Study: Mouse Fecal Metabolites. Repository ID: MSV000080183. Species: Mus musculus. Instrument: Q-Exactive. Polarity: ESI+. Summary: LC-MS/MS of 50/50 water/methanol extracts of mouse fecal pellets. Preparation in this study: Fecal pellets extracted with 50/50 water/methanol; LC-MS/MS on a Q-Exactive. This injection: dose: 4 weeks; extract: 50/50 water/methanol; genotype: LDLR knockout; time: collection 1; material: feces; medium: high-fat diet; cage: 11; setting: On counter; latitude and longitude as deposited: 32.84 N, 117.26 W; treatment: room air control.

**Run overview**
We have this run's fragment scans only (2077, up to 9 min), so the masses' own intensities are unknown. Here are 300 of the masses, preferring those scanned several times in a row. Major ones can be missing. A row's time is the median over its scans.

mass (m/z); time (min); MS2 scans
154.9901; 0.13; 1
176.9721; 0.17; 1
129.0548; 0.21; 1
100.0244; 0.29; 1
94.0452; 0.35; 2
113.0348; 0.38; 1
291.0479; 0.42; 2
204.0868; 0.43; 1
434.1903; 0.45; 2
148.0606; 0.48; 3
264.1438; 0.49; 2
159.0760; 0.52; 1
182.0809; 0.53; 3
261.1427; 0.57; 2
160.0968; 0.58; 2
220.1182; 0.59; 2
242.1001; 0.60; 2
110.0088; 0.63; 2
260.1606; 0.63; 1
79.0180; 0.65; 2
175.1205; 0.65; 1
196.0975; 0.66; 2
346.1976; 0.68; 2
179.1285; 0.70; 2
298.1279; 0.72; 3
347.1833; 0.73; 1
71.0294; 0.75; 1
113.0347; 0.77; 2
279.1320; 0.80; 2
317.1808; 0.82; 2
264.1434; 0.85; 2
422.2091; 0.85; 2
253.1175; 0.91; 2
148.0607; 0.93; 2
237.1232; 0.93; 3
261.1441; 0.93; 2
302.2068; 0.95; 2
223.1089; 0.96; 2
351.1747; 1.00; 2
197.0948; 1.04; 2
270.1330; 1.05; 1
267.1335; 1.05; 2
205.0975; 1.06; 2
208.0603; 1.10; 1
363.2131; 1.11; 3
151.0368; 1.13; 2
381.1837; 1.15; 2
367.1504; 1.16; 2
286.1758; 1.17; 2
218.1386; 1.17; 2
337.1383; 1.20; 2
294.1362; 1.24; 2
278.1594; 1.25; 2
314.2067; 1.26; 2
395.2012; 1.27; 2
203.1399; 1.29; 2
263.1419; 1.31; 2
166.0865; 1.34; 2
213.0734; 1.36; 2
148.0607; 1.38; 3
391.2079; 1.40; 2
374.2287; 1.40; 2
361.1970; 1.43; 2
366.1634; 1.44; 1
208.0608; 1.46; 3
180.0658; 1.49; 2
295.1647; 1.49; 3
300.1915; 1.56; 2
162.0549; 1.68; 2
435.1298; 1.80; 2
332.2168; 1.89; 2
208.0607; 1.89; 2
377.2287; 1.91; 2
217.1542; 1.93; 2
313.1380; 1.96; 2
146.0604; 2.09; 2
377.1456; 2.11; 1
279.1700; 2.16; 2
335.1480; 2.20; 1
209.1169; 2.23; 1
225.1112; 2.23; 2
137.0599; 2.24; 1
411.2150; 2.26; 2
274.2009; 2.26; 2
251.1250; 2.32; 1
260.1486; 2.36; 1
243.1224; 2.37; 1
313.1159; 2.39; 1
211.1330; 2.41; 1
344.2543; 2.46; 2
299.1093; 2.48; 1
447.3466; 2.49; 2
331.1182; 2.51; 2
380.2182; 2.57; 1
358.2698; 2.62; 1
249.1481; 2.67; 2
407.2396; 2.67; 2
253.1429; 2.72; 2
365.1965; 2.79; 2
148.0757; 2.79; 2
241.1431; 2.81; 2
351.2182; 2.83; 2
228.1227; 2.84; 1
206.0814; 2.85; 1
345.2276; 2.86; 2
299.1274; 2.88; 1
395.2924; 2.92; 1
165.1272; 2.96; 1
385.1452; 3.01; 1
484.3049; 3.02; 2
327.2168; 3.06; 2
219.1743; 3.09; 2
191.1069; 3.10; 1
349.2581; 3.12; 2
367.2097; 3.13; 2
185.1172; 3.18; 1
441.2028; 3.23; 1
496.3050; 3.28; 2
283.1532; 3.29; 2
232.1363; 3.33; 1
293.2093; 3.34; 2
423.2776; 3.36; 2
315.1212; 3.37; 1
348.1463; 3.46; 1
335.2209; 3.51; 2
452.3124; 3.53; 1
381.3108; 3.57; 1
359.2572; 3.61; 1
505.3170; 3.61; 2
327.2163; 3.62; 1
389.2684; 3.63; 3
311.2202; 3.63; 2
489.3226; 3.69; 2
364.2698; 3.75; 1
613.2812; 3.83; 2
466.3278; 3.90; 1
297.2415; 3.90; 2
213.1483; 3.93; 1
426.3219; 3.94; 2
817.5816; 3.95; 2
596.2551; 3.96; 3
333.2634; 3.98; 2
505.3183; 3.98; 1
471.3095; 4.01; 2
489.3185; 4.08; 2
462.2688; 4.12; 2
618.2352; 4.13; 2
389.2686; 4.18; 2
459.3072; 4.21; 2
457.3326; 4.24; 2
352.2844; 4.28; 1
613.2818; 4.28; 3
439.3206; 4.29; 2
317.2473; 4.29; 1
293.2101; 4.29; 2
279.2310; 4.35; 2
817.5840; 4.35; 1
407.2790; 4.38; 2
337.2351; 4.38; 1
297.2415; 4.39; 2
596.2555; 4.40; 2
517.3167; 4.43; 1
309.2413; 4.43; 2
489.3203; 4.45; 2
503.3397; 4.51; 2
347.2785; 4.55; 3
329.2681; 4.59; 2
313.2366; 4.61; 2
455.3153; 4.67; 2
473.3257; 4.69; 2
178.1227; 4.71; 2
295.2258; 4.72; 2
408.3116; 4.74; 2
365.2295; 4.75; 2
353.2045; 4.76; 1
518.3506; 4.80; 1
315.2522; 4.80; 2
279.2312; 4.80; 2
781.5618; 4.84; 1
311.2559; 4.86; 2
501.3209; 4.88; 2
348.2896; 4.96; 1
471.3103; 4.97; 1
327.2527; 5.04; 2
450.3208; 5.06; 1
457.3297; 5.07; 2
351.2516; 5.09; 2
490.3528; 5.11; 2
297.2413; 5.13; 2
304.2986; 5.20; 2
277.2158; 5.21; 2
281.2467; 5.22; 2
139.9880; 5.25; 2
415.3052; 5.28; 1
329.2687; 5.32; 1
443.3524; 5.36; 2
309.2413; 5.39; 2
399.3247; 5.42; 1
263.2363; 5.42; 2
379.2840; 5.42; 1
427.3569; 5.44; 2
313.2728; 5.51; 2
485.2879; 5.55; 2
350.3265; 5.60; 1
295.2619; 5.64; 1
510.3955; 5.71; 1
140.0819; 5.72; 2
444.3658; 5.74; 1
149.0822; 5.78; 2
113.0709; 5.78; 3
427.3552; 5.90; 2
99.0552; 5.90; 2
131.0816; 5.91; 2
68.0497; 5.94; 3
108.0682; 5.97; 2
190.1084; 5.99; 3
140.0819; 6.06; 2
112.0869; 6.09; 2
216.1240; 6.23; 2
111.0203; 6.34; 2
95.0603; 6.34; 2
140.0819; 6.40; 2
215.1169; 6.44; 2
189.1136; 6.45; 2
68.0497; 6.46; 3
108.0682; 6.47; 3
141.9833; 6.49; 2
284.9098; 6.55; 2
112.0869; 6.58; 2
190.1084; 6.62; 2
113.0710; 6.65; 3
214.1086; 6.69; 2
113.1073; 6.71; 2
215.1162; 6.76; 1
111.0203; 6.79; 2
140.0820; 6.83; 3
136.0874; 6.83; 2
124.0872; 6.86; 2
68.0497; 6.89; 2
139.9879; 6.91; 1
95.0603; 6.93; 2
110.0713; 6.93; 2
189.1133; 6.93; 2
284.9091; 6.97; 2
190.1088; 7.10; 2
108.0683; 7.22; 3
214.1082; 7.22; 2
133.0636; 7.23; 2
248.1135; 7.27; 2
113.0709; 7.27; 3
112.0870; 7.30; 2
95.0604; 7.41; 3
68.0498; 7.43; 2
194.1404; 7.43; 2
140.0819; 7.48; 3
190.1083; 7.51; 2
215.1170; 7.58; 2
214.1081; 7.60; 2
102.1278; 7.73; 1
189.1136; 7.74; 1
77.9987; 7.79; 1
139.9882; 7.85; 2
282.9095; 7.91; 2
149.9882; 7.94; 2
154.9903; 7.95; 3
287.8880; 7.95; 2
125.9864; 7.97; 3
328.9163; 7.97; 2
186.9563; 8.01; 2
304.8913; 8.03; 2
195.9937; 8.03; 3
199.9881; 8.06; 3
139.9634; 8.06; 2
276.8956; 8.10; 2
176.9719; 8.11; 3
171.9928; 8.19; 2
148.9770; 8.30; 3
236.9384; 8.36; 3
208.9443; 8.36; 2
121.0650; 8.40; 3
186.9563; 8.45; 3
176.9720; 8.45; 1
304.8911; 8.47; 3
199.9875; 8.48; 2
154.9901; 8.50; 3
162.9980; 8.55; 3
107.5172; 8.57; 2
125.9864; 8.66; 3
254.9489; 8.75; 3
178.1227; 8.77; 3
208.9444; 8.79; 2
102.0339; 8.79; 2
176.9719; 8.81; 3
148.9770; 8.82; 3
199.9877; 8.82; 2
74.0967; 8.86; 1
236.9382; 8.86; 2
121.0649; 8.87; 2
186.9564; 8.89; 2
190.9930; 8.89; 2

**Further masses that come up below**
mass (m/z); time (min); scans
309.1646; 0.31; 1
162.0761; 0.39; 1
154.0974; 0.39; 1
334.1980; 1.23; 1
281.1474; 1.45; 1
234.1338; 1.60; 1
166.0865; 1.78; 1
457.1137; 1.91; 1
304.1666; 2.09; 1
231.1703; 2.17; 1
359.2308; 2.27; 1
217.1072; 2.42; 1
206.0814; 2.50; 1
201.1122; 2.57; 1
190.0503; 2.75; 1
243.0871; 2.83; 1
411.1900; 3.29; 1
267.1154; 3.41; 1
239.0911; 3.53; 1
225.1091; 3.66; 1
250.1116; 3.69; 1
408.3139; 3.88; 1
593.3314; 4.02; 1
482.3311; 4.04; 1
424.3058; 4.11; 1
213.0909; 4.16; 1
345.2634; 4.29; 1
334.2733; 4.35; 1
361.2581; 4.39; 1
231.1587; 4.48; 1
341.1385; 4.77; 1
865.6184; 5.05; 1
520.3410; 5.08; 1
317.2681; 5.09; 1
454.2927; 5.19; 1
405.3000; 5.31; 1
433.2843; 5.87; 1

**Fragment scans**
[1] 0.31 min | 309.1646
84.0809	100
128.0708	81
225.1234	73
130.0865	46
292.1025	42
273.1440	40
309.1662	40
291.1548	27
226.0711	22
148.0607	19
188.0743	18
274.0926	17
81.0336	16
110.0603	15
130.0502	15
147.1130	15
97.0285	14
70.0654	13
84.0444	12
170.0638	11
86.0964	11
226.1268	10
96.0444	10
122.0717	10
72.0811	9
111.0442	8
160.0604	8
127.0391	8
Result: Tentative: fructosyl-lysine (C12H24N2O7, [M+H]+), NC(CCCCNCC(=O)C(O)C(O)C(O)CO)C(=O)O, or a close isomer.
Assigned peaks:
  81.0336: C5H5O+
  84.0809: C5H10N+
  86.0964: C5H12N+
  96.0444: C5H6NO+
  110.0603: C6H8NO+
  111.0442: C6H7O2+
  128.0708: C6H10NO2+
  130.0865: C6H12NO2+
  147.1130: C6H15N2O2+
  225.1234: C11H17N2O3+
  273.1440: C12H21N2O5+ loss of 2 H2O
  291.1548: C12H23N2O6+ loss of H2O
  309.1662: C12H25N2O7+ precursor

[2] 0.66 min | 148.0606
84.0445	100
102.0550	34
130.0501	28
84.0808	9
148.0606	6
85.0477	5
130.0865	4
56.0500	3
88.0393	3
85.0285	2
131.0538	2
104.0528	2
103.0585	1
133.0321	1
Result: C5H9NO4, seen as [M+H]+. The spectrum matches glutamic acid, C(N)(CCC(=O)O)C(=O)O (MSI level 2).
Assigned peaks:
  56.0500: C3H6N+ loss of C2H4O4
  84.0445: C4H6NO+ loss of CH2O2 + H2O
  85.0285: C4H5O2+ loss of CH5NO2
  102.0550: C4H8NO2+ loss of CH2O2
  130.0501: C5H8NO3+ loss of H2O
  148.0606: C5H10NO4+ precursor

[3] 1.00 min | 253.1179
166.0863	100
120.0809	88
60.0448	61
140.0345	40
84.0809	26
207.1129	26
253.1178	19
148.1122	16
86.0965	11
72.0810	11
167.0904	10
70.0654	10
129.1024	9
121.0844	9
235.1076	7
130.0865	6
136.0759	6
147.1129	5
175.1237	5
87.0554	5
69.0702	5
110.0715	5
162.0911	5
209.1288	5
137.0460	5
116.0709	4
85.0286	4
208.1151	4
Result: C12H16N2O4, [M+H]+: Ser-phe or an isomer (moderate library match). NC(CO)C(=O)NC(Cc1ccccc1)C(=O)O.
Assigned peaks:
  60.0448: C2H6NO+
  69.0702: C5H9+
  70.0654: C4H8N+
  72.0810: C4H10N+
  84.0809: C5H10N+
  85.0286: C4H5O2+
  86.0965: C5H12N+
  87.0554: C3H7N2O+
  120.0809: C8H10N+
  129.1024: C6H13N2O+
  130.0865: C6H12NO2+
  136.0759: C8H10NO+
  162.0911: C10H12NO+ loss of C2H5NO3
  166.0863: C9H12NO2+ loss of C3H5NO2
  207.1129: C11H15N2O2+ loss of CH2O2
  235.1076: C12H15N2O3+ loss of H2O
  253.1178: C12H17N2O4+ precursor

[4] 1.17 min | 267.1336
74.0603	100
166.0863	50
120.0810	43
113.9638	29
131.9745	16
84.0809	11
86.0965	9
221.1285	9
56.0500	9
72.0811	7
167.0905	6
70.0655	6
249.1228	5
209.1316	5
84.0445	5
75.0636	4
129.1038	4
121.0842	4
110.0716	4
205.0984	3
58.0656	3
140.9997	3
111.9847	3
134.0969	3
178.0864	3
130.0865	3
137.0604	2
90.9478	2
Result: C13H18N2O4, [M+H]+: H-Thr-Phe-OH or an isomer (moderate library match). CC(O)C(N)C(=O)NC(Cc1ccccc1)C(=O)O. Belongs to Carboxylic acids and derivatives.
Assigned peaks:
  56.0500: C3H6N+
  58.0656: C3H8N+
  70.0655: C4H8N+
  72.0811: C4H10N+
  74.0603: C3H8NO+
  84.0445: C4H6NO+
  84.0809: C5H10N+
  86.0965: C5H12N+
  120.0810: C8H10N+
  130.0865: C6H12NO2+
  134.0969: C9H12N+
  137.0604: C8H9O2+
  166.0863: C9H12NO2+
  221.1285: C12H17N2O2+ loss of CH2O2
  249.1228: C13H17N2O3+ loss of H2O

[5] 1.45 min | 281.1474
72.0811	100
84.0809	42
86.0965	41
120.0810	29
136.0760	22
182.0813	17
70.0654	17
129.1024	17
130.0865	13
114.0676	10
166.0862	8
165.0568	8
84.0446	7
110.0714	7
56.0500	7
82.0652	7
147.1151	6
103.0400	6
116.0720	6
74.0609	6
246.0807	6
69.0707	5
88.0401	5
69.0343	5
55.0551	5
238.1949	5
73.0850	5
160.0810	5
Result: Likely Val-Tyr, CC(C)C(N)C(=O)NC(Cc1ccc(O)cc1)C(=O)O or a close isomer (C14H20N2O4, [M+H]+).
Assigned peaks:
  55.0551: C4H7+
  56.0500: C3H6N+
  69.0343: C4H5O+
  69.0707: C5H9+
  70.0654: C4H8N+
  72.0811: C4H10N+
  74.0609: C3H8NO+
  82.0652: C5H8N+
  84.0446: C4H6NO+
  84.0809: C5H10N+
  86.0965: C5H12N+
  88.0401: C3H6NO2+
  103.0400: C4H7O3+
  116.0720: C5H10NO2+
  120.0810: C8H10N+
  129.1024: C6H13N2O+
  130.0865: C6H12NO2+
  136.0760: C8H10NO+
  166.0862: C9H12NO2+
  182.0813: C9H12NO3+ loss of C5H9NO
Chance of each structure for C14H20N2O4 [M+H]+:
  0.43 Val-Tyr, CC(C)C(N)C(=O)NC(Cc1ccc(O)cc1)C(=O)O
  0.57 something else

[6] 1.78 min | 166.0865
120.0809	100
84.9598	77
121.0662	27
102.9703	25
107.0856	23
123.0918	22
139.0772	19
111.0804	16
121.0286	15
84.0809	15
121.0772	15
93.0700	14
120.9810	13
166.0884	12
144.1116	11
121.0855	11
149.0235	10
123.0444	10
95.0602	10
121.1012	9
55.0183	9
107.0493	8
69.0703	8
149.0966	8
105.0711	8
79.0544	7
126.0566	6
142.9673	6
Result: Likely Phenylalanine, NC(Cc1ccccc1)C(=O)O (C9H11NO2, [M+H]+).
Assigned peaks:
  55.0183: C3H3O+
  69.0703: C5H9+ loss of C4H3NO2
  79.0544: C6H7+ loss of C3H5NO2
  84.0809: C5H10N+ loss of C4H2O2
  93.0700: C7H9+ loss of C2H3NO2
  105.0711: C8H9+ loss of CH3NO2
  107.0493: C7H7O+ loss of C2H5NO
  107.0856: C8H11+ loss of CHNO2
  111.0804: C7H11O+ loss of C2HNO
  120.0809: C8H10N+ phenylalanine immonium
  121.0286: C7H5O2+ loss of C2H7N
  121.0662: C8H9O+ loss of CH3NO
  123.0444: C7H7O2+ loss of C2H5N
Chance of each structure for C9H11NO2 [M+H]+:
  0.83 Phenylalanine, NC(Cc1ccccc1)C(=O)O
  0.17 something else

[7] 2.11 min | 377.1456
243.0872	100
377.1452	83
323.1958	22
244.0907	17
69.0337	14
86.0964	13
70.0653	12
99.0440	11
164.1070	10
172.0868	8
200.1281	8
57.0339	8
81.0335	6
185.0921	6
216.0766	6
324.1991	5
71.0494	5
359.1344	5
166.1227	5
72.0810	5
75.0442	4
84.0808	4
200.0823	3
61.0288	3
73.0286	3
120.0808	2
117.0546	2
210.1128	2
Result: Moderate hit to Riboflavin, Cc1cc2nc3c(=O)[nH]c(=O)nc-3n(CC(O)C(O)C(O)CO)c2cc1C; C17H20N4O6 as [M+H]+. The formula is firmer than the structure. Belongs to Pteridines and derivatives.
Assigned peaks:
  57.0339: C3H5O+
  61.0288: C2H5O2+
  69.0337: C4H5O+
  71.0494: C4H7O+
  73.0286: C3H5O2+
  75.0442: C3H7O2+
  81.0335: C5H5O+
  99.0440: C5H7O2+
  117.0546: C5H9O3+
  172.0868: C10H10N3+
  200.0823: C11H10N3O+
  216.0766: C11H10N3O2+
  359.1344: C17H19N4O5+ loss of H2O
  377.1452: C17H21N4O6+ precursor

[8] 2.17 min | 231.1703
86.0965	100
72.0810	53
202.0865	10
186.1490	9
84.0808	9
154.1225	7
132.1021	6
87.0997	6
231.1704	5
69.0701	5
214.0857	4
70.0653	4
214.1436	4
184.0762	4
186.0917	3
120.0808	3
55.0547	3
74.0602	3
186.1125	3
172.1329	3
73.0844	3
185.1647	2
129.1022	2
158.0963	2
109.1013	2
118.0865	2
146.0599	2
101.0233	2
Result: [M+H]+ of C11H22N2O3; a weak lead is ValylIsoleucine, CCC(C)C(NC(=O)C(N)C(C)C)C(=O)O or something close to it. Likely class: Carboxylic acids and derivatives.
Assigned peaks:
  69.0701: C5H9+
  72.0810: C4H10N+
  84.0808: C5H10N+
  86.0965: C5H12N+
  132.1021: C6H14NO2+ loss of C5H9NO
  154.1225: C9H16NO+ loss of C2H7NO2
  186.1490: C10H20NO2+ loss of CH3NO
  231.1704: C11H23N2O3+ precursor

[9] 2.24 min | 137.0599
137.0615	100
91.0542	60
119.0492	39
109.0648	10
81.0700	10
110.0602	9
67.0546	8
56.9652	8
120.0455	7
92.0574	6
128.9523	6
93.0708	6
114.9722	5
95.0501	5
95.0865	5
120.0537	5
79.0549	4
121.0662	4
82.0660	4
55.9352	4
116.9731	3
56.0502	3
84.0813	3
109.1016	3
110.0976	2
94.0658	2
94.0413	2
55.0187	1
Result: Level 3: C8H8O2 | [M+H]+ | Phenylacetic acid or isomer | O=C(O)Cc1ccccc1.
Assigned peaks:
  67.0546: C5H7+ loss of C3H2O2
  81.0700: C6H9+ loss of C2O2
  91.0542: C7H7+ loss of CH2O2
  93.0708: C7H9+ loss of CO2
  95.0501: C6H7O+ loss of C2H2O
  109.0648: C7H9O+ loss of CO
  119.0492: C8H7O+ loss of H2O

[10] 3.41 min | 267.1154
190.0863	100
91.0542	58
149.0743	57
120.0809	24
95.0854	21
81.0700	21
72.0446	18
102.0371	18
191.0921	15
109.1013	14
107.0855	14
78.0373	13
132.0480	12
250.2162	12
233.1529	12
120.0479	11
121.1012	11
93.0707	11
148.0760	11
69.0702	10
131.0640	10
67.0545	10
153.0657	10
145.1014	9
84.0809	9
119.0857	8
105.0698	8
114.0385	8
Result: Likely 3-[(2-phenylacetyl)amino]-N-(2-sulfanylethyl)propanamide, O=C(CCNC(=O)Cc1ccccc1)NCCS (C13H18N2O2S, [M+H]+).
Assigned peaks:
  67.0545: C5H7+
  69.0702: C5H9+
  72.0446: C3H6NO+
  78.0373: C2H8NS+
  81.0700: C6H9+
  84.0809: C5H10N+
  91.0542: C7H7+ benzyl/tropylium
  93.0707: C7H9+
  95.0854: C7H11+
  102.0371: C4H8NS+
  105.0698: C8H9+
  107.0855: C8H11+
  109.1013: C8H13+
  114.0385: C5H8NS+
  119.0857: C9H11+
  120.0479: C4H10NOS+
  120.0809: C8H10N+
  121.1012: C9H13+
  131.0640: C5H11N2S+
  132.0480: C5H10NOS+
  145.1014: C11H13+
  148.0760: C9H10NO+
  149.0743: C5H13N2OS+
  153.0657: C7H9N2O2+
  190.0863: C11H12NO2+ loss of C2H7NS
Chance of each structure for C13H18N2O2S [M+H]+:
  0.74 3-[(2-phenylacetyl)amino]-N-(2-sulfanylethyl)propanamide, O=C(CCNC(=O)Cc1ccccc1)NCCS
  0.26 something else

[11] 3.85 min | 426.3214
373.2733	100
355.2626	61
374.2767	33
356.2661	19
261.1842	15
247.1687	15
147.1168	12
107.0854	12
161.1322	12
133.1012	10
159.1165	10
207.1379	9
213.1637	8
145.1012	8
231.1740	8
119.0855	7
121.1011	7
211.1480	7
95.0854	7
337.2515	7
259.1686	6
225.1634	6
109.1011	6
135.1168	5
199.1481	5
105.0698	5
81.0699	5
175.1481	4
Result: Likely cholic acid, CC(CCC(=O)O)C1CCC2C3C(O)CC4CC(O)CCC4(C)C3CC(O)C12C or a close isomer (C24H40O5, [M+NH4]+).
Assigned peaks:
  81.0699: C6H9+
  95.0854: C7H11+
  105.0698: C8H9+
  107.0854: C8H11+
  109.1011: C8H13+
  119.0855: C9H11+
  121.1011: C9H13+
  133.1012: C10H13+
  135.1168: C10H15+
  145.1012: C11H13+
  147.1168: C11H15+
  159.1165: C12H15+
  161.1322: C12H17+
  175.1481: C13H19+
  199.1481: C15H19+
  207.1379: C13H19O2+
  211.1480: C16H19+
  213.1637: C16H21+
  225.1634: C17H21+
  231.1740: C16H23O+
  337.2515: C24H33O+
  355.2626: C24H35O2+
  373.2733: C24H37O3+ loss of 2 H2O + NH3
Chance of each structure for C24H40O5 [M+NH4]+:
  0.28 cholic acid, CC(CCC(=O)O)C1CCC2C3C(O)CC4CC(O)CCC4(C)C3CC(O)C12C
  0.16 Muricholic acid, CC(CCC(=O)O)C1CCC2C3C(O)C(O)C4CC(O)CCC4(C)C3CCC12C
  0.05 1,3,12-Trihydroxycholan-24-oic acid, CC(CCC(=O)O)C1CCC2C3CCC4CC(O)CC(O)C4(C)C3CC(O)C12C
  0.04 avicholic acid, CC(CCC(=O)O)C1C(O)CC2C3C(O)CC4CC(O)CCC4(C)C3CCC21C
  0.04 6a,12a-Dihydroxylithocholic acid, CC(CCC(=O)O)C1CCC2C3CC(O)C4CC(O)CCC4(C)C3CC(O)C12C
  0.43 something else

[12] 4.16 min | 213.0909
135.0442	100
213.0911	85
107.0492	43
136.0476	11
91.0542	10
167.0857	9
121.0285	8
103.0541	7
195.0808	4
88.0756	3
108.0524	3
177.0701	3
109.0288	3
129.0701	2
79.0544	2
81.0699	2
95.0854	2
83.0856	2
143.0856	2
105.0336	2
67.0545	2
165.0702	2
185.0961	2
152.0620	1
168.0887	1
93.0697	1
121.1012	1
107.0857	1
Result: Tentatively Pinosylvin, Oc1cc(O)cc(C=Cc2ccccc2)c1 (C14H12O2, [M+H]+). Likely class: Stilbenes.
Assigned peaks:
  91.0542: C7H7+
  103.0541: C8H7+
  107.0492: C7H7O+
  121.0285: C7H5O2+ loss of C7H8
  135.0442: C8H7O2+ loss of C6H6
  167.0857: C13H11+ loss of CH2O2
  195.0808: C14H11O+ loss of H2O
  213.0911: C14H13O2+ precursor
Chance of each structure for C14H12O2 [M+H]+:
  0.62 Pinosylvin, Oc1cc(O)cc(C=Cc2ccccc2)c1
  0.04 2-phenyl-2,3-dihydro-1-benzofuran-4-ol, Oc1cccc2c1CC(c1ccccc1)O2
  0.34 something else

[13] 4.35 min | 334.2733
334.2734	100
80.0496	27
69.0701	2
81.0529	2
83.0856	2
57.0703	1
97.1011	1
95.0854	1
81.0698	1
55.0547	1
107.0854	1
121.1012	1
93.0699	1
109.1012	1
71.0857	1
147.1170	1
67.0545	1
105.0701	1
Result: Likely 16-pyridin-1-ium-1-ylhexadecanoic acid, O=C(O)CCCCCCCCCCCCCCC[n+]1ccccc1 or a close isomer (C21H36NO2, [M]+).
Assigned peaks:
  57.0703: C4H9+
  69.0701: C5H9+
  80.0496: C5H6N+
  83.0856: C6H11+
  95.0854: C7H11+
  97.1011: C7H13+
  334.2734: C21H36NO2+ precursor

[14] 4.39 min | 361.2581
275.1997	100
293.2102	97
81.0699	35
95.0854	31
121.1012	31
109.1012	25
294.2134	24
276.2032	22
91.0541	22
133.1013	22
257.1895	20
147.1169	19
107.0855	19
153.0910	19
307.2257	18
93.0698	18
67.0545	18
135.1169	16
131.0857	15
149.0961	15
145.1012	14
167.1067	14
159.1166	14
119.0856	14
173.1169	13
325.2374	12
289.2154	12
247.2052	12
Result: A weak lead: FA 18:1;O4 methyl ester, C19H36O6, [M+H]+.
Assigned peaks:
  67.0545: C5H7+
  81.0699: C6H9+
  91.0541: C7H7+
  93.0698: C7H9+
  95.0854: C7H11+
  107.0855: C8H11+
  109.1012: C8H13+
  119.0856: C9H11+
  121.1012: C9H13+
  131.0857: C10H11+
  133.1013: C10H13+
  135.1169: C10H15+
  145.1012: C11H13+
  147.1169: C11H15+
  149.0961: C10H13O+
  153.0910: C9H13O2+
  159.1166: C12H15+
  167.1067: C10H15O2+
  173.1169: C9H17O3+
  247.2052: C17H27O+
  257.1895: C18H25O+
  275.1997: C18H27O2+
  289.2154: C19H29O2+
  293.2102: C18H29O3+
  307.2257: C19H31O3+ loss of 3 H2O
  325.2374: C19H33O4+ loss of 2 H2O

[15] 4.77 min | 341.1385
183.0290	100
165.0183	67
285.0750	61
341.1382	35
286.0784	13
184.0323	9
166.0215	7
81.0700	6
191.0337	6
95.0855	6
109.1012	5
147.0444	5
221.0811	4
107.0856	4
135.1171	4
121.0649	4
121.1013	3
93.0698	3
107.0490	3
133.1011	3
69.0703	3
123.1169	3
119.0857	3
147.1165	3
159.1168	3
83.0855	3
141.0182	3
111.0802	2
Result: Likely 6-Prenylnaringenin, CC(C)=CCc1c(O)cc2c(c1O)C(=O)CC(c1ccc(O)cc1)O2 or a close isomer (C20H20O5, [M+H]+). Likely class: Flavonoids.
Assigned peaks:
  81.0700: C6H9+
  95.0855: C7H11+
  109.1012: C8H13+
  147.0444: C9H7O2+
  165.0183: C8H5O4+
  183.0290: C8H7O5+
  191.0337: C10H7O4+
  221.0811: C12H13O4+
  285.0750: C16H13O5+ loss of C4H8
  341.1382: C20H21O5+ precursor

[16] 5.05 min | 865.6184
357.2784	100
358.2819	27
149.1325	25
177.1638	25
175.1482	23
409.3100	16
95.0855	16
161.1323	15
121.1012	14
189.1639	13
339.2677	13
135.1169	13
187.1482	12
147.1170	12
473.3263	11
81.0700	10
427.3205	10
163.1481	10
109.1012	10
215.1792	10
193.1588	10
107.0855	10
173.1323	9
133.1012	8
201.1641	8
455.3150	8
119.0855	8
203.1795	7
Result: A weak lead: CAR 18:3, C25H43NO4, [2M+Na]+. Another ion of the same compound would help confirm this.
Assigned peaks:
  81.0700: C6H9+
  95.0855: C7H11+
  107.0855: C8H11+
  109.1012: C8H13+
  119.0855: C9H11+
  121.1012: C9H13+
  133.1012: C10H13+
  135.1169: C10H15+
  147.1170: C11H15+
  149.1325: C11H17+
  161.1323: C12H17+
  163.1481: C12H19+
  173.1323: C13H17+
  175.1482: C13H19+
  177.1638: C13H21+
  187.1482: C14H19+
  189.1639: C14H21+
  193.1588: C13H21O+
  201.1641: C15H21+
  203.1795: C15H23+
  215.1792: C16H23+

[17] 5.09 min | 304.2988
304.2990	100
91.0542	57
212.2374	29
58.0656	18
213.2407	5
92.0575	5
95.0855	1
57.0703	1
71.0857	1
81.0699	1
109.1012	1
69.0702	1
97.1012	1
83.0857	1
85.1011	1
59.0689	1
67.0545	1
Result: Benzododecinium, CCCCCCCCCCCC[N+](C)(C)Cc1ccccc1 or a close isomer (C21H38N, [M]+). Likely class: Benzene and substituted derivatives.
Assigned peaks:
  58.0656: C3H8N+
  91.0542: C7H7+
  212.2374: C14H30N+ loss of C7H8
  304.2990: C21H38N+ precursor

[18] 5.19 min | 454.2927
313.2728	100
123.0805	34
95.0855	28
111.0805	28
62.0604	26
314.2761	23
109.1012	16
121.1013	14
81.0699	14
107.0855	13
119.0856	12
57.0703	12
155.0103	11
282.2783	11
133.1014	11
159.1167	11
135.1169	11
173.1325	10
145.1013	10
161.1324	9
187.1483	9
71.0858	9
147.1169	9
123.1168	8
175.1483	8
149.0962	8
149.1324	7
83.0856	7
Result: lysophosphatidylethanolamine; LPE 16:0; C21H44NO7P; [M+H]+. The spectrum gives chain length, not branching or attachment site.
Assigned peaks:
  57.0703: C4H9+
  62.0604: C2H8NO+
  71.0858: C5H11+
  81.0699: C6H9+
  83.0856: C6H11+
  95.0855: C7H11+
  107.0855: C8H11+
  109.1012: C8H13+
  111.0805: C7H11O+
  119.0856: C9H11+
  121.1013: C9H13+
  123.0805: C8H11O+
  123.1168: C9H15+
  133.1014: C10H13+
  135.1169: C10H15+
  145.1013: C11H13+
  147.1169: C11H15+
  149.0962: C10H13O+
  149.1324: C11H17+
  155.0103: C3H8O5P+
  159.1167: C12H15+
  161.1324: C12H17+
  173.1325: C13H17+
  175.1483: C13H19+
  187.1483: C14H19+
  282.2783: C18H36NO+
  313.2728: C19H37O3+

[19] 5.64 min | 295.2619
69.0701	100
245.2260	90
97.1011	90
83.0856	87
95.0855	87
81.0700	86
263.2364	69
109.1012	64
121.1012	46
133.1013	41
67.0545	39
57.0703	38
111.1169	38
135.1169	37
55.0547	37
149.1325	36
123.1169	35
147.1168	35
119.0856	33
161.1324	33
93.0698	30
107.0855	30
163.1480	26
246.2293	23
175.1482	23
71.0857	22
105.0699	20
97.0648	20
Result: A weak lead: FA 18:1;O methyl ester, C19H36O3, [M+H-H2O]+.
Assigned peaks:
  55.0547: C4H7+
  57.0703: C4H9+
  67.0545: C5H7+
  69.0701: C5H9+
  71.0857: C5H11+
  81.0700: C6H9+
  83.0856: C6H11+
  93.0698: C7H9+
  95.0855: C7H11+
  97.0648: C6H9O+
  97.1011: C7H13+
  105.0699: C8H9+
  107.0855: C8H11+
  109.1012: C8H13+
  111.1169: C8H15+
  119.0856: C9H11+
  121.1012: C9H13+
  123.1169: C9H15+
  133.1013: C10H13+
  135.1169: C10H15+
  147.1168: C11H15+
  149.1325: C11H17+
  161.1324: C12H17+
  163.1480: C12H19+
  245.2260: C18H29+
  263.2364: C18H31O+ loss of CH4O

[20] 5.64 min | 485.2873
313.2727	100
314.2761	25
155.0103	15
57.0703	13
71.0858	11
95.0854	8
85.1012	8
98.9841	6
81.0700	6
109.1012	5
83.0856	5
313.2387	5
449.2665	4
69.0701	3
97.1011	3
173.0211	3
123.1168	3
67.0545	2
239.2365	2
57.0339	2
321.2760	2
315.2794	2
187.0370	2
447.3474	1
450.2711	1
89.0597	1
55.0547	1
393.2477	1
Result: C22H45O9P, [M+H]+: LPG 16:0 or an isomer (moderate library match). Branching and the place of the chain on the backbone are not determined. Belongs to lysophosphatidylglycerol.
Assigned peaks:
  109.1012: C8H13+
  155.0103: C3H8O5P+
  173.0211: C3H10O6P+
  239.2365: C16H31O+
  313.2727: C19H37O3+
  449.2665: C22H42O7P+ loss of 2 H2O

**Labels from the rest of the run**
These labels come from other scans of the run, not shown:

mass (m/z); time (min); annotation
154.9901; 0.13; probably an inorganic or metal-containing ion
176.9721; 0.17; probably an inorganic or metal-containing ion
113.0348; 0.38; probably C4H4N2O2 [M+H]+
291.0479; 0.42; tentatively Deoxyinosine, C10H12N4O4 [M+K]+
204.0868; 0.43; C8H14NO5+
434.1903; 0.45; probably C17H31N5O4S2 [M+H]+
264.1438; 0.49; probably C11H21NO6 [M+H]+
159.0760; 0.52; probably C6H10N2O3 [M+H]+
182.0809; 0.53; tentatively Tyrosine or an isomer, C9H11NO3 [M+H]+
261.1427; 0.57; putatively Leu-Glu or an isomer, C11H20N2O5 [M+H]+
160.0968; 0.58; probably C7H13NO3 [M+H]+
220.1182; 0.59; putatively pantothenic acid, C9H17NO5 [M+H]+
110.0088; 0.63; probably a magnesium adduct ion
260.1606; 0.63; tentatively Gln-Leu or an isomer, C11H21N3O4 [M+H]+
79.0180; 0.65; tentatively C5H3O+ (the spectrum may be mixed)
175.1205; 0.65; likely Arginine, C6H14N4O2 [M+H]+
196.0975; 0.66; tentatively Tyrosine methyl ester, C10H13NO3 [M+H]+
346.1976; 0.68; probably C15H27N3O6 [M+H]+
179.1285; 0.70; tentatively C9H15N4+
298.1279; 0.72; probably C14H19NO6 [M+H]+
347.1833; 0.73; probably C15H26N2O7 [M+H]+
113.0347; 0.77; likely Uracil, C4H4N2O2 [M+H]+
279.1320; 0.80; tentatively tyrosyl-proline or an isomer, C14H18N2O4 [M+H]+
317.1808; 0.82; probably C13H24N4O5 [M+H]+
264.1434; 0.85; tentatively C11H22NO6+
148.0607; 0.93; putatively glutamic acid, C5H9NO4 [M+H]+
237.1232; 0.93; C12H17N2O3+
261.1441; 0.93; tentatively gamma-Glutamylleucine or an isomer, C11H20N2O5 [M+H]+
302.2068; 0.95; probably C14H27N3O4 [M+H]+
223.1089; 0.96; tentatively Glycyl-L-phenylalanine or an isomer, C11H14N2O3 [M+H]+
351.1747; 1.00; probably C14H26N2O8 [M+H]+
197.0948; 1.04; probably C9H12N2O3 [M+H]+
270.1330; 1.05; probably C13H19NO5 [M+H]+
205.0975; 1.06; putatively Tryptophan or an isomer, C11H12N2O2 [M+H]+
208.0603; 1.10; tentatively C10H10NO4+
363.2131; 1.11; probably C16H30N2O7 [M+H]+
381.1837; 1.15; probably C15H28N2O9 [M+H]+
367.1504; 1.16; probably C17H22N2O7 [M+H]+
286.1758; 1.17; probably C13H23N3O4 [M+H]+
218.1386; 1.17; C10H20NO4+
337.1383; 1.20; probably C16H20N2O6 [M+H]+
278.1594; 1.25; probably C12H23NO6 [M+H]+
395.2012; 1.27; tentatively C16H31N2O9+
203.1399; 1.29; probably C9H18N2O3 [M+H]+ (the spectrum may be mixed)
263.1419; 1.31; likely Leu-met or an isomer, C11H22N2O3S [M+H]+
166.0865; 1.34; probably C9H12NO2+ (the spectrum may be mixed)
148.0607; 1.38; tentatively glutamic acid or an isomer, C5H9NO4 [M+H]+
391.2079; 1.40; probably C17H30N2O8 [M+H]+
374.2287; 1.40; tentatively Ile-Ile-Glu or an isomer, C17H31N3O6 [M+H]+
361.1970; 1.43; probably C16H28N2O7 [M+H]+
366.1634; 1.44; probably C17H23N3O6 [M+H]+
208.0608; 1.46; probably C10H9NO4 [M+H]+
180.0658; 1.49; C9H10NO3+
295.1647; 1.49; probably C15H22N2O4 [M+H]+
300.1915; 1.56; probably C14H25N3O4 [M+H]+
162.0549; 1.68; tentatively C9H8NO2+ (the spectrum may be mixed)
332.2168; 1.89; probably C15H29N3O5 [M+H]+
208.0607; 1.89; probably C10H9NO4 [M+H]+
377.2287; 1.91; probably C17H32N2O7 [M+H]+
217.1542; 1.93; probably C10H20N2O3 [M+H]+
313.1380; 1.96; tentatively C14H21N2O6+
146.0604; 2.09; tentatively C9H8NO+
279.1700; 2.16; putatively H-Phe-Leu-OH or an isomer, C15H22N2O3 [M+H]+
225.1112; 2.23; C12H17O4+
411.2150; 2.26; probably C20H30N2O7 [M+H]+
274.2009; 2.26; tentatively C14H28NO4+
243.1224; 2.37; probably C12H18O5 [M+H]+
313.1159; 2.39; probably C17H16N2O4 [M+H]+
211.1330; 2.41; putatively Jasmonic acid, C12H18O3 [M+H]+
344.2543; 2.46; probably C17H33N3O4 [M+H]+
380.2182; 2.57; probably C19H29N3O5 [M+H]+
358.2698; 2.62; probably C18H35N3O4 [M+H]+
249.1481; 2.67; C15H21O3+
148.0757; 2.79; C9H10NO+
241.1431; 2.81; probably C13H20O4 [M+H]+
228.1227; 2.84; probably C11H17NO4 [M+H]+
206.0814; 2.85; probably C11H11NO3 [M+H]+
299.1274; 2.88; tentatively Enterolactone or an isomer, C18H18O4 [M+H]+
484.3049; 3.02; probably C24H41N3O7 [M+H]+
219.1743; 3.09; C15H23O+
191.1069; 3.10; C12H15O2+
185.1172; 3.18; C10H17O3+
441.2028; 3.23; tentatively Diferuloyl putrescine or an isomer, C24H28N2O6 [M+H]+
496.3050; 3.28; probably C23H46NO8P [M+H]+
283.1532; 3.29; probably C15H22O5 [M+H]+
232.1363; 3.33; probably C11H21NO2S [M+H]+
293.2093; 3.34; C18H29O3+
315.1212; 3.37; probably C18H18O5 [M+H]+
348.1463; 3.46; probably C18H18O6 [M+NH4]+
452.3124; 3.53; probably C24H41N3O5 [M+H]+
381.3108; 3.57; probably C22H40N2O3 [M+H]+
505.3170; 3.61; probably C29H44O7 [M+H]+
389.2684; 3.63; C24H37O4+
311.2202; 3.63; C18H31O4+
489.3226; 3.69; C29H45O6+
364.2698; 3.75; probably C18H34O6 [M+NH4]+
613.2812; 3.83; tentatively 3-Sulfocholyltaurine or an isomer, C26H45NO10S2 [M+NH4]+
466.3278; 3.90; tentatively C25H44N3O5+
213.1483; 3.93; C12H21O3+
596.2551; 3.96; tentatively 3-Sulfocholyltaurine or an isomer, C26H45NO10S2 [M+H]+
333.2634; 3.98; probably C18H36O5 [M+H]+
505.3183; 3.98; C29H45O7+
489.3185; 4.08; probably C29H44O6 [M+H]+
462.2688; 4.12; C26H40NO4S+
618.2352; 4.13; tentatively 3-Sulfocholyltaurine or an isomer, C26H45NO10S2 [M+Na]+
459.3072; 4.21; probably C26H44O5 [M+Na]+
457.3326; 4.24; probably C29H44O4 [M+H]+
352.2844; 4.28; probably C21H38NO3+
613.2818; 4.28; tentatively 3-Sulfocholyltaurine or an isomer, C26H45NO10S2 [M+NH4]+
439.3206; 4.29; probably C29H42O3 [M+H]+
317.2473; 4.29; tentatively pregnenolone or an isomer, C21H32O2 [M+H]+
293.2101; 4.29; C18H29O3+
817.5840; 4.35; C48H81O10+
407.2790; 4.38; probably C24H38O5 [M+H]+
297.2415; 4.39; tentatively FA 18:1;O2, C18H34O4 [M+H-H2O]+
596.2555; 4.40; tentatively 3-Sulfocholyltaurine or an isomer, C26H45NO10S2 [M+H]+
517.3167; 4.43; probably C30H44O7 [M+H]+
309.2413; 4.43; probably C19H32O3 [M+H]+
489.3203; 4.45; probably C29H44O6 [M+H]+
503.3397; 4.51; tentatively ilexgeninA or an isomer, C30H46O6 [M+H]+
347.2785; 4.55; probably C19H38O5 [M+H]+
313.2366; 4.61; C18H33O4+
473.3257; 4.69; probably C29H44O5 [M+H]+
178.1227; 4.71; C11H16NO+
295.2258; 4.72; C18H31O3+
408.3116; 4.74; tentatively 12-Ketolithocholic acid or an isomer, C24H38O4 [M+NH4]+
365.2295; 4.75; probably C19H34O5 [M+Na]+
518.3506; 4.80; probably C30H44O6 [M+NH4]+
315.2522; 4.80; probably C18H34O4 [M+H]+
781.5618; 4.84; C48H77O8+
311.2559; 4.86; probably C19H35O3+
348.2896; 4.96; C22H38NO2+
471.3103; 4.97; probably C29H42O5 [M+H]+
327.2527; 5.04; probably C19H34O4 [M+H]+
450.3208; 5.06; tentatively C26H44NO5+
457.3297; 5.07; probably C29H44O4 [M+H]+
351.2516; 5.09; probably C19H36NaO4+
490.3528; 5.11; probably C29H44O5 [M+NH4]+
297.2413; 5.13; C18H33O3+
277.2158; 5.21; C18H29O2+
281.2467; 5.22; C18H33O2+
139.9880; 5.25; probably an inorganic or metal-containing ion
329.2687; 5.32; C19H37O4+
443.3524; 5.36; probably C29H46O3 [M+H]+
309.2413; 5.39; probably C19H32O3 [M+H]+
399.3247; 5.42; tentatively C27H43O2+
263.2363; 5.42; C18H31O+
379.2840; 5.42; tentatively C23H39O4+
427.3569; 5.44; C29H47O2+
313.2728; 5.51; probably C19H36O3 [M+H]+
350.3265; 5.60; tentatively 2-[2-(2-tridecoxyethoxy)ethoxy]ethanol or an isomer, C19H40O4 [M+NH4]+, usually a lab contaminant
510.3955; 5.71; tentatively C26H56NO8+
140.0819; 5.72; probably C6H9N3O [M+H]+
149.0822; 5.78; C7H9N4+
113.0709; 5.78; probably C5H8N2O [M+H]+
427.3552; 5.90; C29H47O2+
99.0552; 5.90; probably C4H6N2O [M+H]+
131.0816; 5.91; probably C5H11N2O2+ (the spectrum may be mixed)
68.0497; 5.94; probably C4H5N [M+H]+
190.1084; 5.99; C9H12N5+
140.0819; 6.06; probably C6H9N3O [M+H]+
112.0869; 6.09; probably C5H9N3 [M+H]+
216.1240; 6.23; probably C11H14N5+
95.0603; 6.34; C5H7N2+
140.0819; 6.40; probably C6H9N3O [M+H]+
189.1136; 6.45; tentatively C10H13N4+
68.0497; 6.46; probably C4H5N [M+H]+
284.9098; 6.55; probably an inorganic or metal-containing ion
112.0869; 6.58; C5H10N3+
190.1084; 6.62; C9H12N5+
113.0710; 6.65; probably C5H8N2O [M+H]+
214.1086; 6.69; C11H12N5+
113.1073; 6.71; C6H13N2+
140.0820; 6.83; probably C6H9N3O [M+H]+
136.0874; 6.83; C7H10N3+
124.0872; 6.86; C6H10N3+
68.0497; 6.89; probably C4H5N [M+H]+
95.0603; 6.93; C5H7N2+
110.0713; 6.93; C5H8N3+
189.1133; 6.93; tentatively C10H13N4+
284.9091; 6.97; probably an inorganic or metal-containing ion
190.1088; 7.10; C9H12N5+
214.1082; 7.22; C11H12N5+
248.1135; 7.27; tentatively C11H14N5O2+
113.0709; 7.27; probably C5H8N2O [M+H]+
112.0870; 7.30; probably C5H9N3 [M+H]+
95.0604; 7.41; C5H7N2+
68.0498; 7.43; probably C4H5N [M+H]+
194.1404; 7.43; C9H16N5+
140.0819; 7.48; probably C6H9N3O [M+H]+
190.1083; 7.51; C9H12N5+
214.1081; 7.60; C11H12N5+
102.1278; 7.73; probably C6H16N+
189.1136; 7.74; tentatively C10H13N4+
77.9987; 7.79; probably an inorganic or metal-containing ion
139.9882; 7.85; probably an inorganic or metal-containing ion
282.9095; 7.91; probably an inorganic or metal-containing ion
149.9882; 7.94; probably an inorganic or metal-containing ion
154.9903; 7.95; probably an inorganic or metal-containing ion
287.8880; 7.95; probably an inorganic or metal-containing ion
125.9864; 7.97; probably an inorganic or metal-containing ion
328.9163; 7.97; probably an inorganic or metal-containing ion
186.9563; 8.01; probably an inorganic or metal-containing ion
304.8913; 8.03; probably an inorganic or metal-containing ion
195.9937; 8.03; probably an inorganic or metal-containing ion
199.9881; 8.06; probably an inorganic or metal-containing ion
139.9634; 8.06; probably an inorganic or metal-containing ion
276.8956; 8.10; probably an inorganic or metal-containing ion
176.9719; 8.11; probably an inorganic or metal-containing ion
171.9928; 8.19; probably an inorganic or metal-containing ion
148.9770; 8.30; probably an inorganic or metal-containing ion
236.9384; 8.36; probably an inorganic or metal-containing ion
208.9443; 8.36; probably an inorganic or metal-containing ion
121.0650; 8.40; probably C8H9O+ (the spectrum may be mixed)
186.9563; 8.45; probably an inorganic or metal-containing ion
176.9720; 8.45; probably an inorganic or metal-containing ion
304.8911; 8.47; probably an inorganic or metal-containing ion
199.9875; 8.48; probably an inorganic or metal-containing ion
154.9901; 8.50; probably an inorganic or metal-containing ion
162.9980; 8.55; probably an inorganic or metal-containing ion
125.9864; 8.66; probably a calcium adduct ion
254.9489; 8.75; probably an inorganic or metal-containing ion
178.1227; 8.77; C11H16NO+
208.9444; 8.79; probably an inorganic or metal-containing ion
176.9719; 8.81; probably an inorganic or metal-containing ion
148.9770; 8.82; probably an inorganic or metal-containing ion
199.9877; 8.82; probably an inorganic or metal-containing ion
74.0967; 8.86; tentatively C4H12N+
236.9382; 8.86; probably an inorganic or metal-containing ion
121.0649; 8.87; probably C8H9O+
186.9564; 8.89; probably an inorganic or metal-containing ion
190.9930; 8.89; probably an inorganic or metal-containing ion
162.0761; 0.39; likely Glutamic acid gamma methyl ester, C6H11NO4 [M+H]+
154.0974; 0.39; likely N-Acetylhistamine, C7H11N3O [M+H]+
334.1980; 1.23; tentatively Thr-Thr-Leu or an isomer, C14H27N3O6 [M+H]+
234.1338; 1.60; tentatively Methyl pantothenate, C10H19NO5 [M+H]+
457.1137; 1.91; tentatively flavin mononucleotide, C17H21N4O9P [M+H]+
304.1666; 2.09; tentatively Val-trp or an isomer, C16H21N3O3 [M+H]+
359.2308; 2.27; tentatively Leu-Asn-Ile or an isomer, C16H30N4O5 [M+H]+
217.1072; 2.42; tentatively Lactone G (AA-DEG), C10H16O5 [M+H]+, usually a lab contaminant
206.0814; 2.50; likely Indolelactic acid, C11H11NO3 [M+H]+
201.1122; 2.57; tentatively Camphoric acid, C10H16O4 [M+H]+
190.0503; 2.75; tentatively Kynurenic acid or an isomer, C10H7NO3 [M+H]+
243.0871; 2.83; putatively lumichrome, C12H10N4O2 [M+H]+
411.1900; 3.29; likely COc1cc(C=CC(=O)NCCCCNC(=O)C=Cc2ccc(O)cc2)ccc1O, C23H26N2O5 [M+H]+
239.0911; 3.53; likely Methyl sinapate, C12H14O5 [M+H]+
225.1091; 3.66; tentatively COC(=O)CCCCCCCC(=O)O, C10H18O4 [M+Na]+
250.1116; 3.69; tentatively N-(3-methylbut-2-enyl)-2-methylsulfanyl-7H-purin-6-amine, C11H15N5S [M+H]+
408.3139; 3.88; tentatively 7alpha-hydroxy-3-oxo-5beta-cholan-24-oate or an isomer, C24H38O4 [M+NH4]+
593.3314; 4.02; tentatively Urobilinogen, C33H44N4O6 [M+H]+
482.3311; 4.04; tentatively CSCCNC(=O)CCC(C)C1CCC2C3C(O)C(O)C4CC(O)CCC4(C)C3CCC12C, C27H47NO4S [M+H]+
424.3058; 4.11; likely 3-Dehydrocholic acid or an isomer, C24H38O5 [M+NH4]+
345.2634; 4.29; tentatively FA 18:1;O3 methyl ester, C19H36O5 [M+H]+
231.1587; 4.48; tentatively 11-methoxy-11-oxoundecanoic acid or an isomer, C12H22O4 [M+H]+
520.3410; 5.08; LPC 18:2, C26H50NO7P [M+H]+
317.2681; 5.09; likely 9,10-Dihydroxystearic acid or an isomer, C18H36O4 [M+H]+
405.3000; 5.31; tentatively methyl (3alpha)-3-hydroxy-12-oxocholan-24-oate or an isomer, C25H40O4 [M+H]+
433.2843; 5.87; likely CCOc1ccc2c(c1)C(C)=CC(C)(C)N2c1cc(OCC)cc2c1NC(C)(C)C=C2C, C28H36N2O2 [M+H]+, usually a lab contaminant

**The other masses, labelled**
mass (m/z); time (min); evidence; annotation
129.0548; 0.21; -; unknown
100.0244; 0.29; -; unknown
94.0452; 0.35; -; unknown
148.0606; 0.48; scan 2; putatively glutamic acid, C5H9NO4 [M+H]+
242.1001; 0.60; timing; probably [M+Na]+ of the molecule that gives 220.1182 (putatively pantothenic acid)
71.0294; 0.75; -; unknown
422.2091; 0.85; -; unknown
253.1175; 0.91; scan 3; tentatively Ser-phe or an isomer, C12H16N2O4 [M+H]+
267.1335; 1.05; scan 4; tentatively H-Thr-Phe-OH or an isomer, C13H18N2O4 [M+H]+
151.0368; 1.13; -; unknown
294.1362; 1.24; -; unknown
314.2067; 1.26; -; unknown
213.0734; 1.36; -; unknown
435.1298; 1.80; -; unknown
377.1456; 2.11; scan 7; tentatively Riboflavin or an isomer, C17H20N4O6 [M+H]+
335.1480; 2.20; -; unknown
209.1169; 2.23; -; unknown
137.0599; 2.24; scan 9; tentatively Phenylacetic acid or an isomer, C8H8O2 [M+H]+
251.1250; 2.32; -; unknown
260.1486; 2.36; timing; probably [M+NH4]+ of the molecule that gives 243.1224 (C12H18O5)
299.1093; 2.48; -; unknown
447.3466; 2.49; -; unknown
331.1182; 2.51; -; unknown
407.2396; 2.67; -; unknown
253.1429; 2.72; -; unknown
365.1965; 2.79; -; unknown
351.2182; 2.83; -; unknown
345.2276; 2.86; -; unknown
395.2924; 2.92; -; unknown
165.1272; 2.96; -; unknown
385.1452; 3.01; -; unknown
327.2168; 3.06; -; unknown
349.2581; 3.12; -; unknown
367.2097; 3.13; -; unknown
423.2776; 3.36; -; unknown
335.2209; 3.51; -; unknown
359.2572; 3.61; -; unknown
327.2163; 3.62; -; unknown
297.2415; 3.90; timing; probably [M+H-2H2O]+ of the molecule that gives 333.2634 (C18H36O5)
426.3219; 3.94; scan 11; likely cholic acid or an isomer, C24H40O5 [M+NH4]+
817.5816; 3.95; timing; probably [2M+H]+ of the molecule that gives 426.3219 (likely cholic acid or an isomer)
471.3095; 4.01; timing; probably [M+H-H2O]+ of the molecule that gives 489.3185 (C29H44O6)
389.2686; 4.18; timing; probably [M+H-H2O]+ of the molecule that gives 424.3058 (likely 3-Dehydrocholic acid or an isomer)
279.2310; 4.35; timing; probably [M+H-2H2O]+ of the molecule that gives 297.2415 (tentatively FA 18:1;O2)
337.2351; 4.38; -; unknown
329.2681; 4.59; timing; probably [M+H-H2O]+ of the molecule that gives 347.2785 (C19H38O5)
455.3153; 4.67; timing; probably [M+H-H2O]+ of the molecule that gives 473.3257 (C29H44O5)
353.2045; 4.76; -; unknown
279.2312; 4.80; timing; probably [M+H-2H2O]+ of the molecule that gives 315.2522 (C18H34O4)
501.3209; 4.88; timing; probably [M+H]+ of the molecule that gives 518.3506 (C30H44O6)
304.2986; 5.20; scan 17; Benzododecinium or an isomer, C21H38N [M]+, usually a lab contaminant
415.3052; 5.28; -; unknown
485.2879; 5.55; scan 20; tentatively LPG 16:0 or an isomer, C22H45O9P [M+H]+
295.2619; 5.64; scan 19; tentatively FA 18:1;O methyl ester, C19H36O3 [M+H-H2O]+
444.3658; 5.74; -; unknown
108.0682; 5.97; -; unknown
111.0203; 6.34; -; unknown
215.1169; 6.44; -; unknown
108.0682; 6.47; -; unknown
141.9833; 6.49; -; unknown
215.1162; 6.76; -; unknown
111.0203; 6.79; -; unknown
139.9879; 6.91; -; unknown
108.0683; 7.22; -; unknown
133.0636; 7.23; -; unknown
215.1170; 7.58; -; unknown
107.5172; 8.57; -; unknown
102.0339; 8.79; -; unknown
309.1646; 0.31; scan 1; tentatively fructosyl-lysine or an isomer, C12H24N2O7 [M+H]+
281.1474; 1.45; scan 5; likely Val-Tyr or an isomer, C14H20N2O4 [M+H]+
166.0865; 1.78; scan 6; likely Phenylalanine, C9H11NO2 [M+H]+
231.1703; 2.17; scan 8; tentatively ValylIsoleucine or an isomer, C11H22N2O3 [M+H]+
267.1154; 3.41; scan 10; likely 3-[(2-phenylacetyl)amino]-N-(2-sulfanylethyl)propanamide, C13H18N2O2S [M+H]+
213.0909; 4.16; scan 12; tentatively Pinosylvin, C14H12O2 [M+H]+
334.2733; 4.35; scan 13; likely 16-pyridin-1-ium-1-ylhexadecanoic acid or an isomer, C21H36NO2 [M]+
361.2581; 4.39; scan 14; tentatively FA 18:1;O4 methyl ester, C19H36O6 [M+H]+
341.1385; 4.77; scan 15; likely 6-Prenylnaringenin or an isomer, C20H20O5 [M+H]+
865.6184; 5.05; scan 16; tentatively CAR 18:3, C25H43NO4 [2M+Na]+
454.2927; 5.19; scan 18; LPE 16:0, C21H44NO7P [M+H]+

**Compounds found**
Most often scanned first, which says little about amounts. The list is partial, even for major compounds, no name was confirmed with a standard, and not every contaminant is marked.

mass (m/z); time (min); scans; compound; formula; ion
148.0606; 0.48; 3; putatively glutamic acid; C5H9NO4; [M+H]+
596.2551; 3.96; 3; tentatively 3-Sulfocholyltaurine or an isomer; C26H45NO10S2; [M+H]+
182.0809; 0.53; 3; tentatively Tyrosine or an isomer; C9H11NO3; [M+H]+
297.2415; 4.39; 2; tentatively FA 18:1;O2; C18H34O4; [M+H-H2O]+
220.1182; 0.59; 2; putatively pantothenic acid; C9H17NO5; [M+H]+
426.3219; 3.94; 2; likely cholic acid or an isomer; C24H40O5; [M+NH4]+
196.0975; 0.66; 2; tentatively Tyrosine methyl ester; C10H13NO3; [M+H]+
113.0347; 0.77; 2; likely Uracil; C4H4N2O2; [M+H]+
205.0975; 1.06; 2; putatively Tryptophan or an isomer; C11H12N2O2; [M+H]+
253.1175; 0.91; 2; tentatively Ser-phe or an isomer; C12H16N2O4; [M+H]+
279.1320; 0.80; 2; tentatively tyrosyl-proline or an isomer; C14H18N2O4; [M+H]+
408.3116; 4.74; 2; tentatively 12-Ketolithocholic acid or an isomer; C24H38O4; [M+NH4]+
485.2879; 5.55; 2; tentatively LPG 16:0 or an isomer; C22H45O9P; [M+H]+
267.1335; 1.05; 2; tentatively H-Thr-Phe-OH or an isomer; C13H18N2O4; [M+H]+
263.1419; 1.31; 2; likely Leu-met or an isomer; C11H22N2O3S; [M+H]+
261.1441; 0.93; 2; tentatively gamma-Glutamylleucine or an isomer; C11H20N2O5; [M+H]+
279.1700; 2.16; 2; putatively H-Phe-Leu-OH or an isomer; C15H22N2O3; [M+H]+
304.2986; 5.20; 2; Benzododecinium or an isomer, usually a lab contaminant; C21H38N; [M]+
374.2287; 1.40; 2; tentatively Ile-Ile-Glu or an isomer; C17H31N3O6; [M+H]+
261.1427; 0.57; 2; putatively Leu-Glu or an isomer; C11H20N2O5; [M+H]+
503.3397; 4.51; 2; tentatively ilexgeninA or an isomer; C30H46O6; [M+H]+
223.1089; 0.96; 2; tentatively Glycyl-L-phenylalanine or an isomer; C11H14N2O3; [M+H]+
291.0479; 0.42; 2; tentatively Deoxyinosine; C10H12N4O4; [M+K]+
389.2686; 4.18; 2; likely 3-Dehydrocholic acid or an isomer; C24H38O5; probably [M+H-H2O]+
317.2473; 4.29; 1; tentatively pregnenolone or an isomer; C21H32O2; [M+H]+
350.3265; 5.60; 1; tentatively 2-[2-(2-tridecoxyethoxy)ethoxy]ethanol or an isomer, usually a lab contaminant; C19H40O4; [M+NH4]+
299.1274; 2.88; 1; tentatively Enterolactone or an isomer; C18H18O4; [M+H]+
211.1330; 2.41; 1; putatively Jasmonic acid; C12H18O3; [M+H]+
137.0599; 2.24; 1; tentatively Phenylacetic acid or an isomer; C8H8O2; [M+H]+
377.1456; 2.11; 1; tentatively Riboflavin or an isomer; C17H20N4O6; [M+H]+
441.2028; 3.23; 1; tentatively Diferuloyl putrescine or an isomer; C24H28N2O6; [M+H]+
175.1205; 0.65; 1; likely Arginine; C6H14N4O2; [M+H]+
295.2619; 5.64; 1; tentatively FA 18:1;O methyl ester; C19H36O3; [M+H-H2O]+
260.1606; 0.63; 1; tentatively Gln-Leu or an isomer; C11H21N3O4; [M+H]+
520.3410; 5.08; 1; LPC 18:2; C26H50NO7P; [M+H]+
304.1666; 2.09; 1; tentatively Val-trp or an isomer; C16H21N3O3; [M+H]+
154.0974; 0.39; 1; likely N-Acetylhistamine; C7H11N3O; [M+H]+
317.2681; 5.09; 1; likely 9,10-Dihydroxystearic acid or an isomer; C18H36O4; [M+H]+
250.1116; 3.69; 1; tentatively N-(3-methylbut-2-enyl)-2-methylsulfanyl-7H-purin-6-amine; C11H15N5S; [M+H]+
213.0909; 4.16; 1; tentatively Pinosylvin; C14H12O2; [M+H]+
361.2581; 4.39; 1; tentatively FA 18:1;O4 methyl ester; C19H36O6; [M+H]+
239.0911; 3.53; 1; likely Methyl sinapate; C12H14O5; [M+H]+
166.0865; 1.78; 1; likely Phenylalanine; C9H11NO2; [M+H]+
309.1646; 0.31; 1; tentatively fructosyl-lysine or an isomer; C12H24N2O7; [M+H]+
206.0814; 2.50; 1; likely Indolelactic acid; C11H11NO3; [M+H]+
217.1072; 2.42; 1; tentatively Lactone G (AA-DEG), usually a lab contaminant; C10H16O5; [M+H]+
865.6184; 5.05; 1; tentatively CAR 18:3; C25H43NO4; [2M+Na]+
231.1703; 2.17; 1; tentatively ValylIsoleucine or an isomer; C11H22N2O3; [M+H]+
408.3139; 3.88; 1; tentatively 7alpha-hydroxy-3-oxo-5beta-cholan-24-oate or an isomer; C24H38O4; [M+NH4]+
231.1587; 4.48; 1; tentatively 11-methoxy-11-oxoundecanoic acid or an isomer; C12H22O4; [M+H]+
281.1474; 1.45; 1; likely Val-Tyr or an isomer; C14H20N2O4; [M+H]+
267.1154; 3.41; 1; likely 3-[(2-phenylacetyl)amino]-N-(2-sulfanylethyl)propanamide; C13H18N2O2S; [M+H]+
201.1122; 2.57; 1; tentatively Camphoric acid; C10H16O4; [M+H]+
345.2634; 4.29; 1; tentatively FA 18:1;O3 methyl ester; C19H36O5; [M+H]+
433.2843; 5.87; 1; likely CCOc1ccc2c(c1)C(C)=CC(C)(C)N2c1cc(OCC)cc2c1NC(C)(C)C=C2C, usually a lab contaminant; C28H36N2O2; [M+H]+
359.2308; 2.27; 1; tentatively Leu-Asn-Ile or an isomer; C16H30N4O5; [M+H]+
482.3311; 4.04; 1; tentatively CSCCNC(=O)CCC(C)C1CCC2C3C(O)C(O)C4CC(O)CCC4(C)C3CCC12C; C27H47NO4S; [M+H]+
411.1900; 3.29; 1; likely COc1cc(C=CC(=O)NCCCCNC(=O)C=Cc2ccc(O)cc2)ccc1O; C23H26N2O5; [M+H]+
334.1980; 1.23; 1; tentatively Thr-Thr-Leu or an isomer; C14H27N3O6; [M+H]+
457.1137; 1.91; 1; tentatively flavin mononucleotide; C17H21N4O9P; [M+H]+
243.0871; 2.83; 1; putatively lumichrome; C12H10N4O2; [M+H]+
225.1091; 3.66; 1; tentatively COC(=O)CCCCCCCC(=O)O; C10H18O4; [M+Na]+
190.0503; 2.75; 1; tentatively Kynurenic acid or an isomer; C10H7NO3; [M+H]+
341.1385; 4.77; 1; likely 6-Prenylnaringenin or an isomer; C20H20O5; [M+H]+
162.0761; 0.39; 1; likely Glutamic acid gamma methyl ester; C6H11NO4; [M+H]+
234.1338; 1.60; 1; tentatively Methyl pantothenate; C10H19NO5; [M+H]+
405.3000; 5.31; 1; tentatively methyl (3alpha)-3-hydroxy-12-oxocholan-24-oate or an isomer; C25H40O4; [M+H]+
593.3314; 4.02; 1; tentatively Urobilinogen; C33H44N4O6; [M+H]+
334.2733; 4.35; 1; likely 16-pyridin-1-ium-1-ylhexadecanoic acid or an isomer; C21H36NO2; [M]+
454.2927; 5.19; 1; LPE 16:0; C21H44NO7P; [M+H]+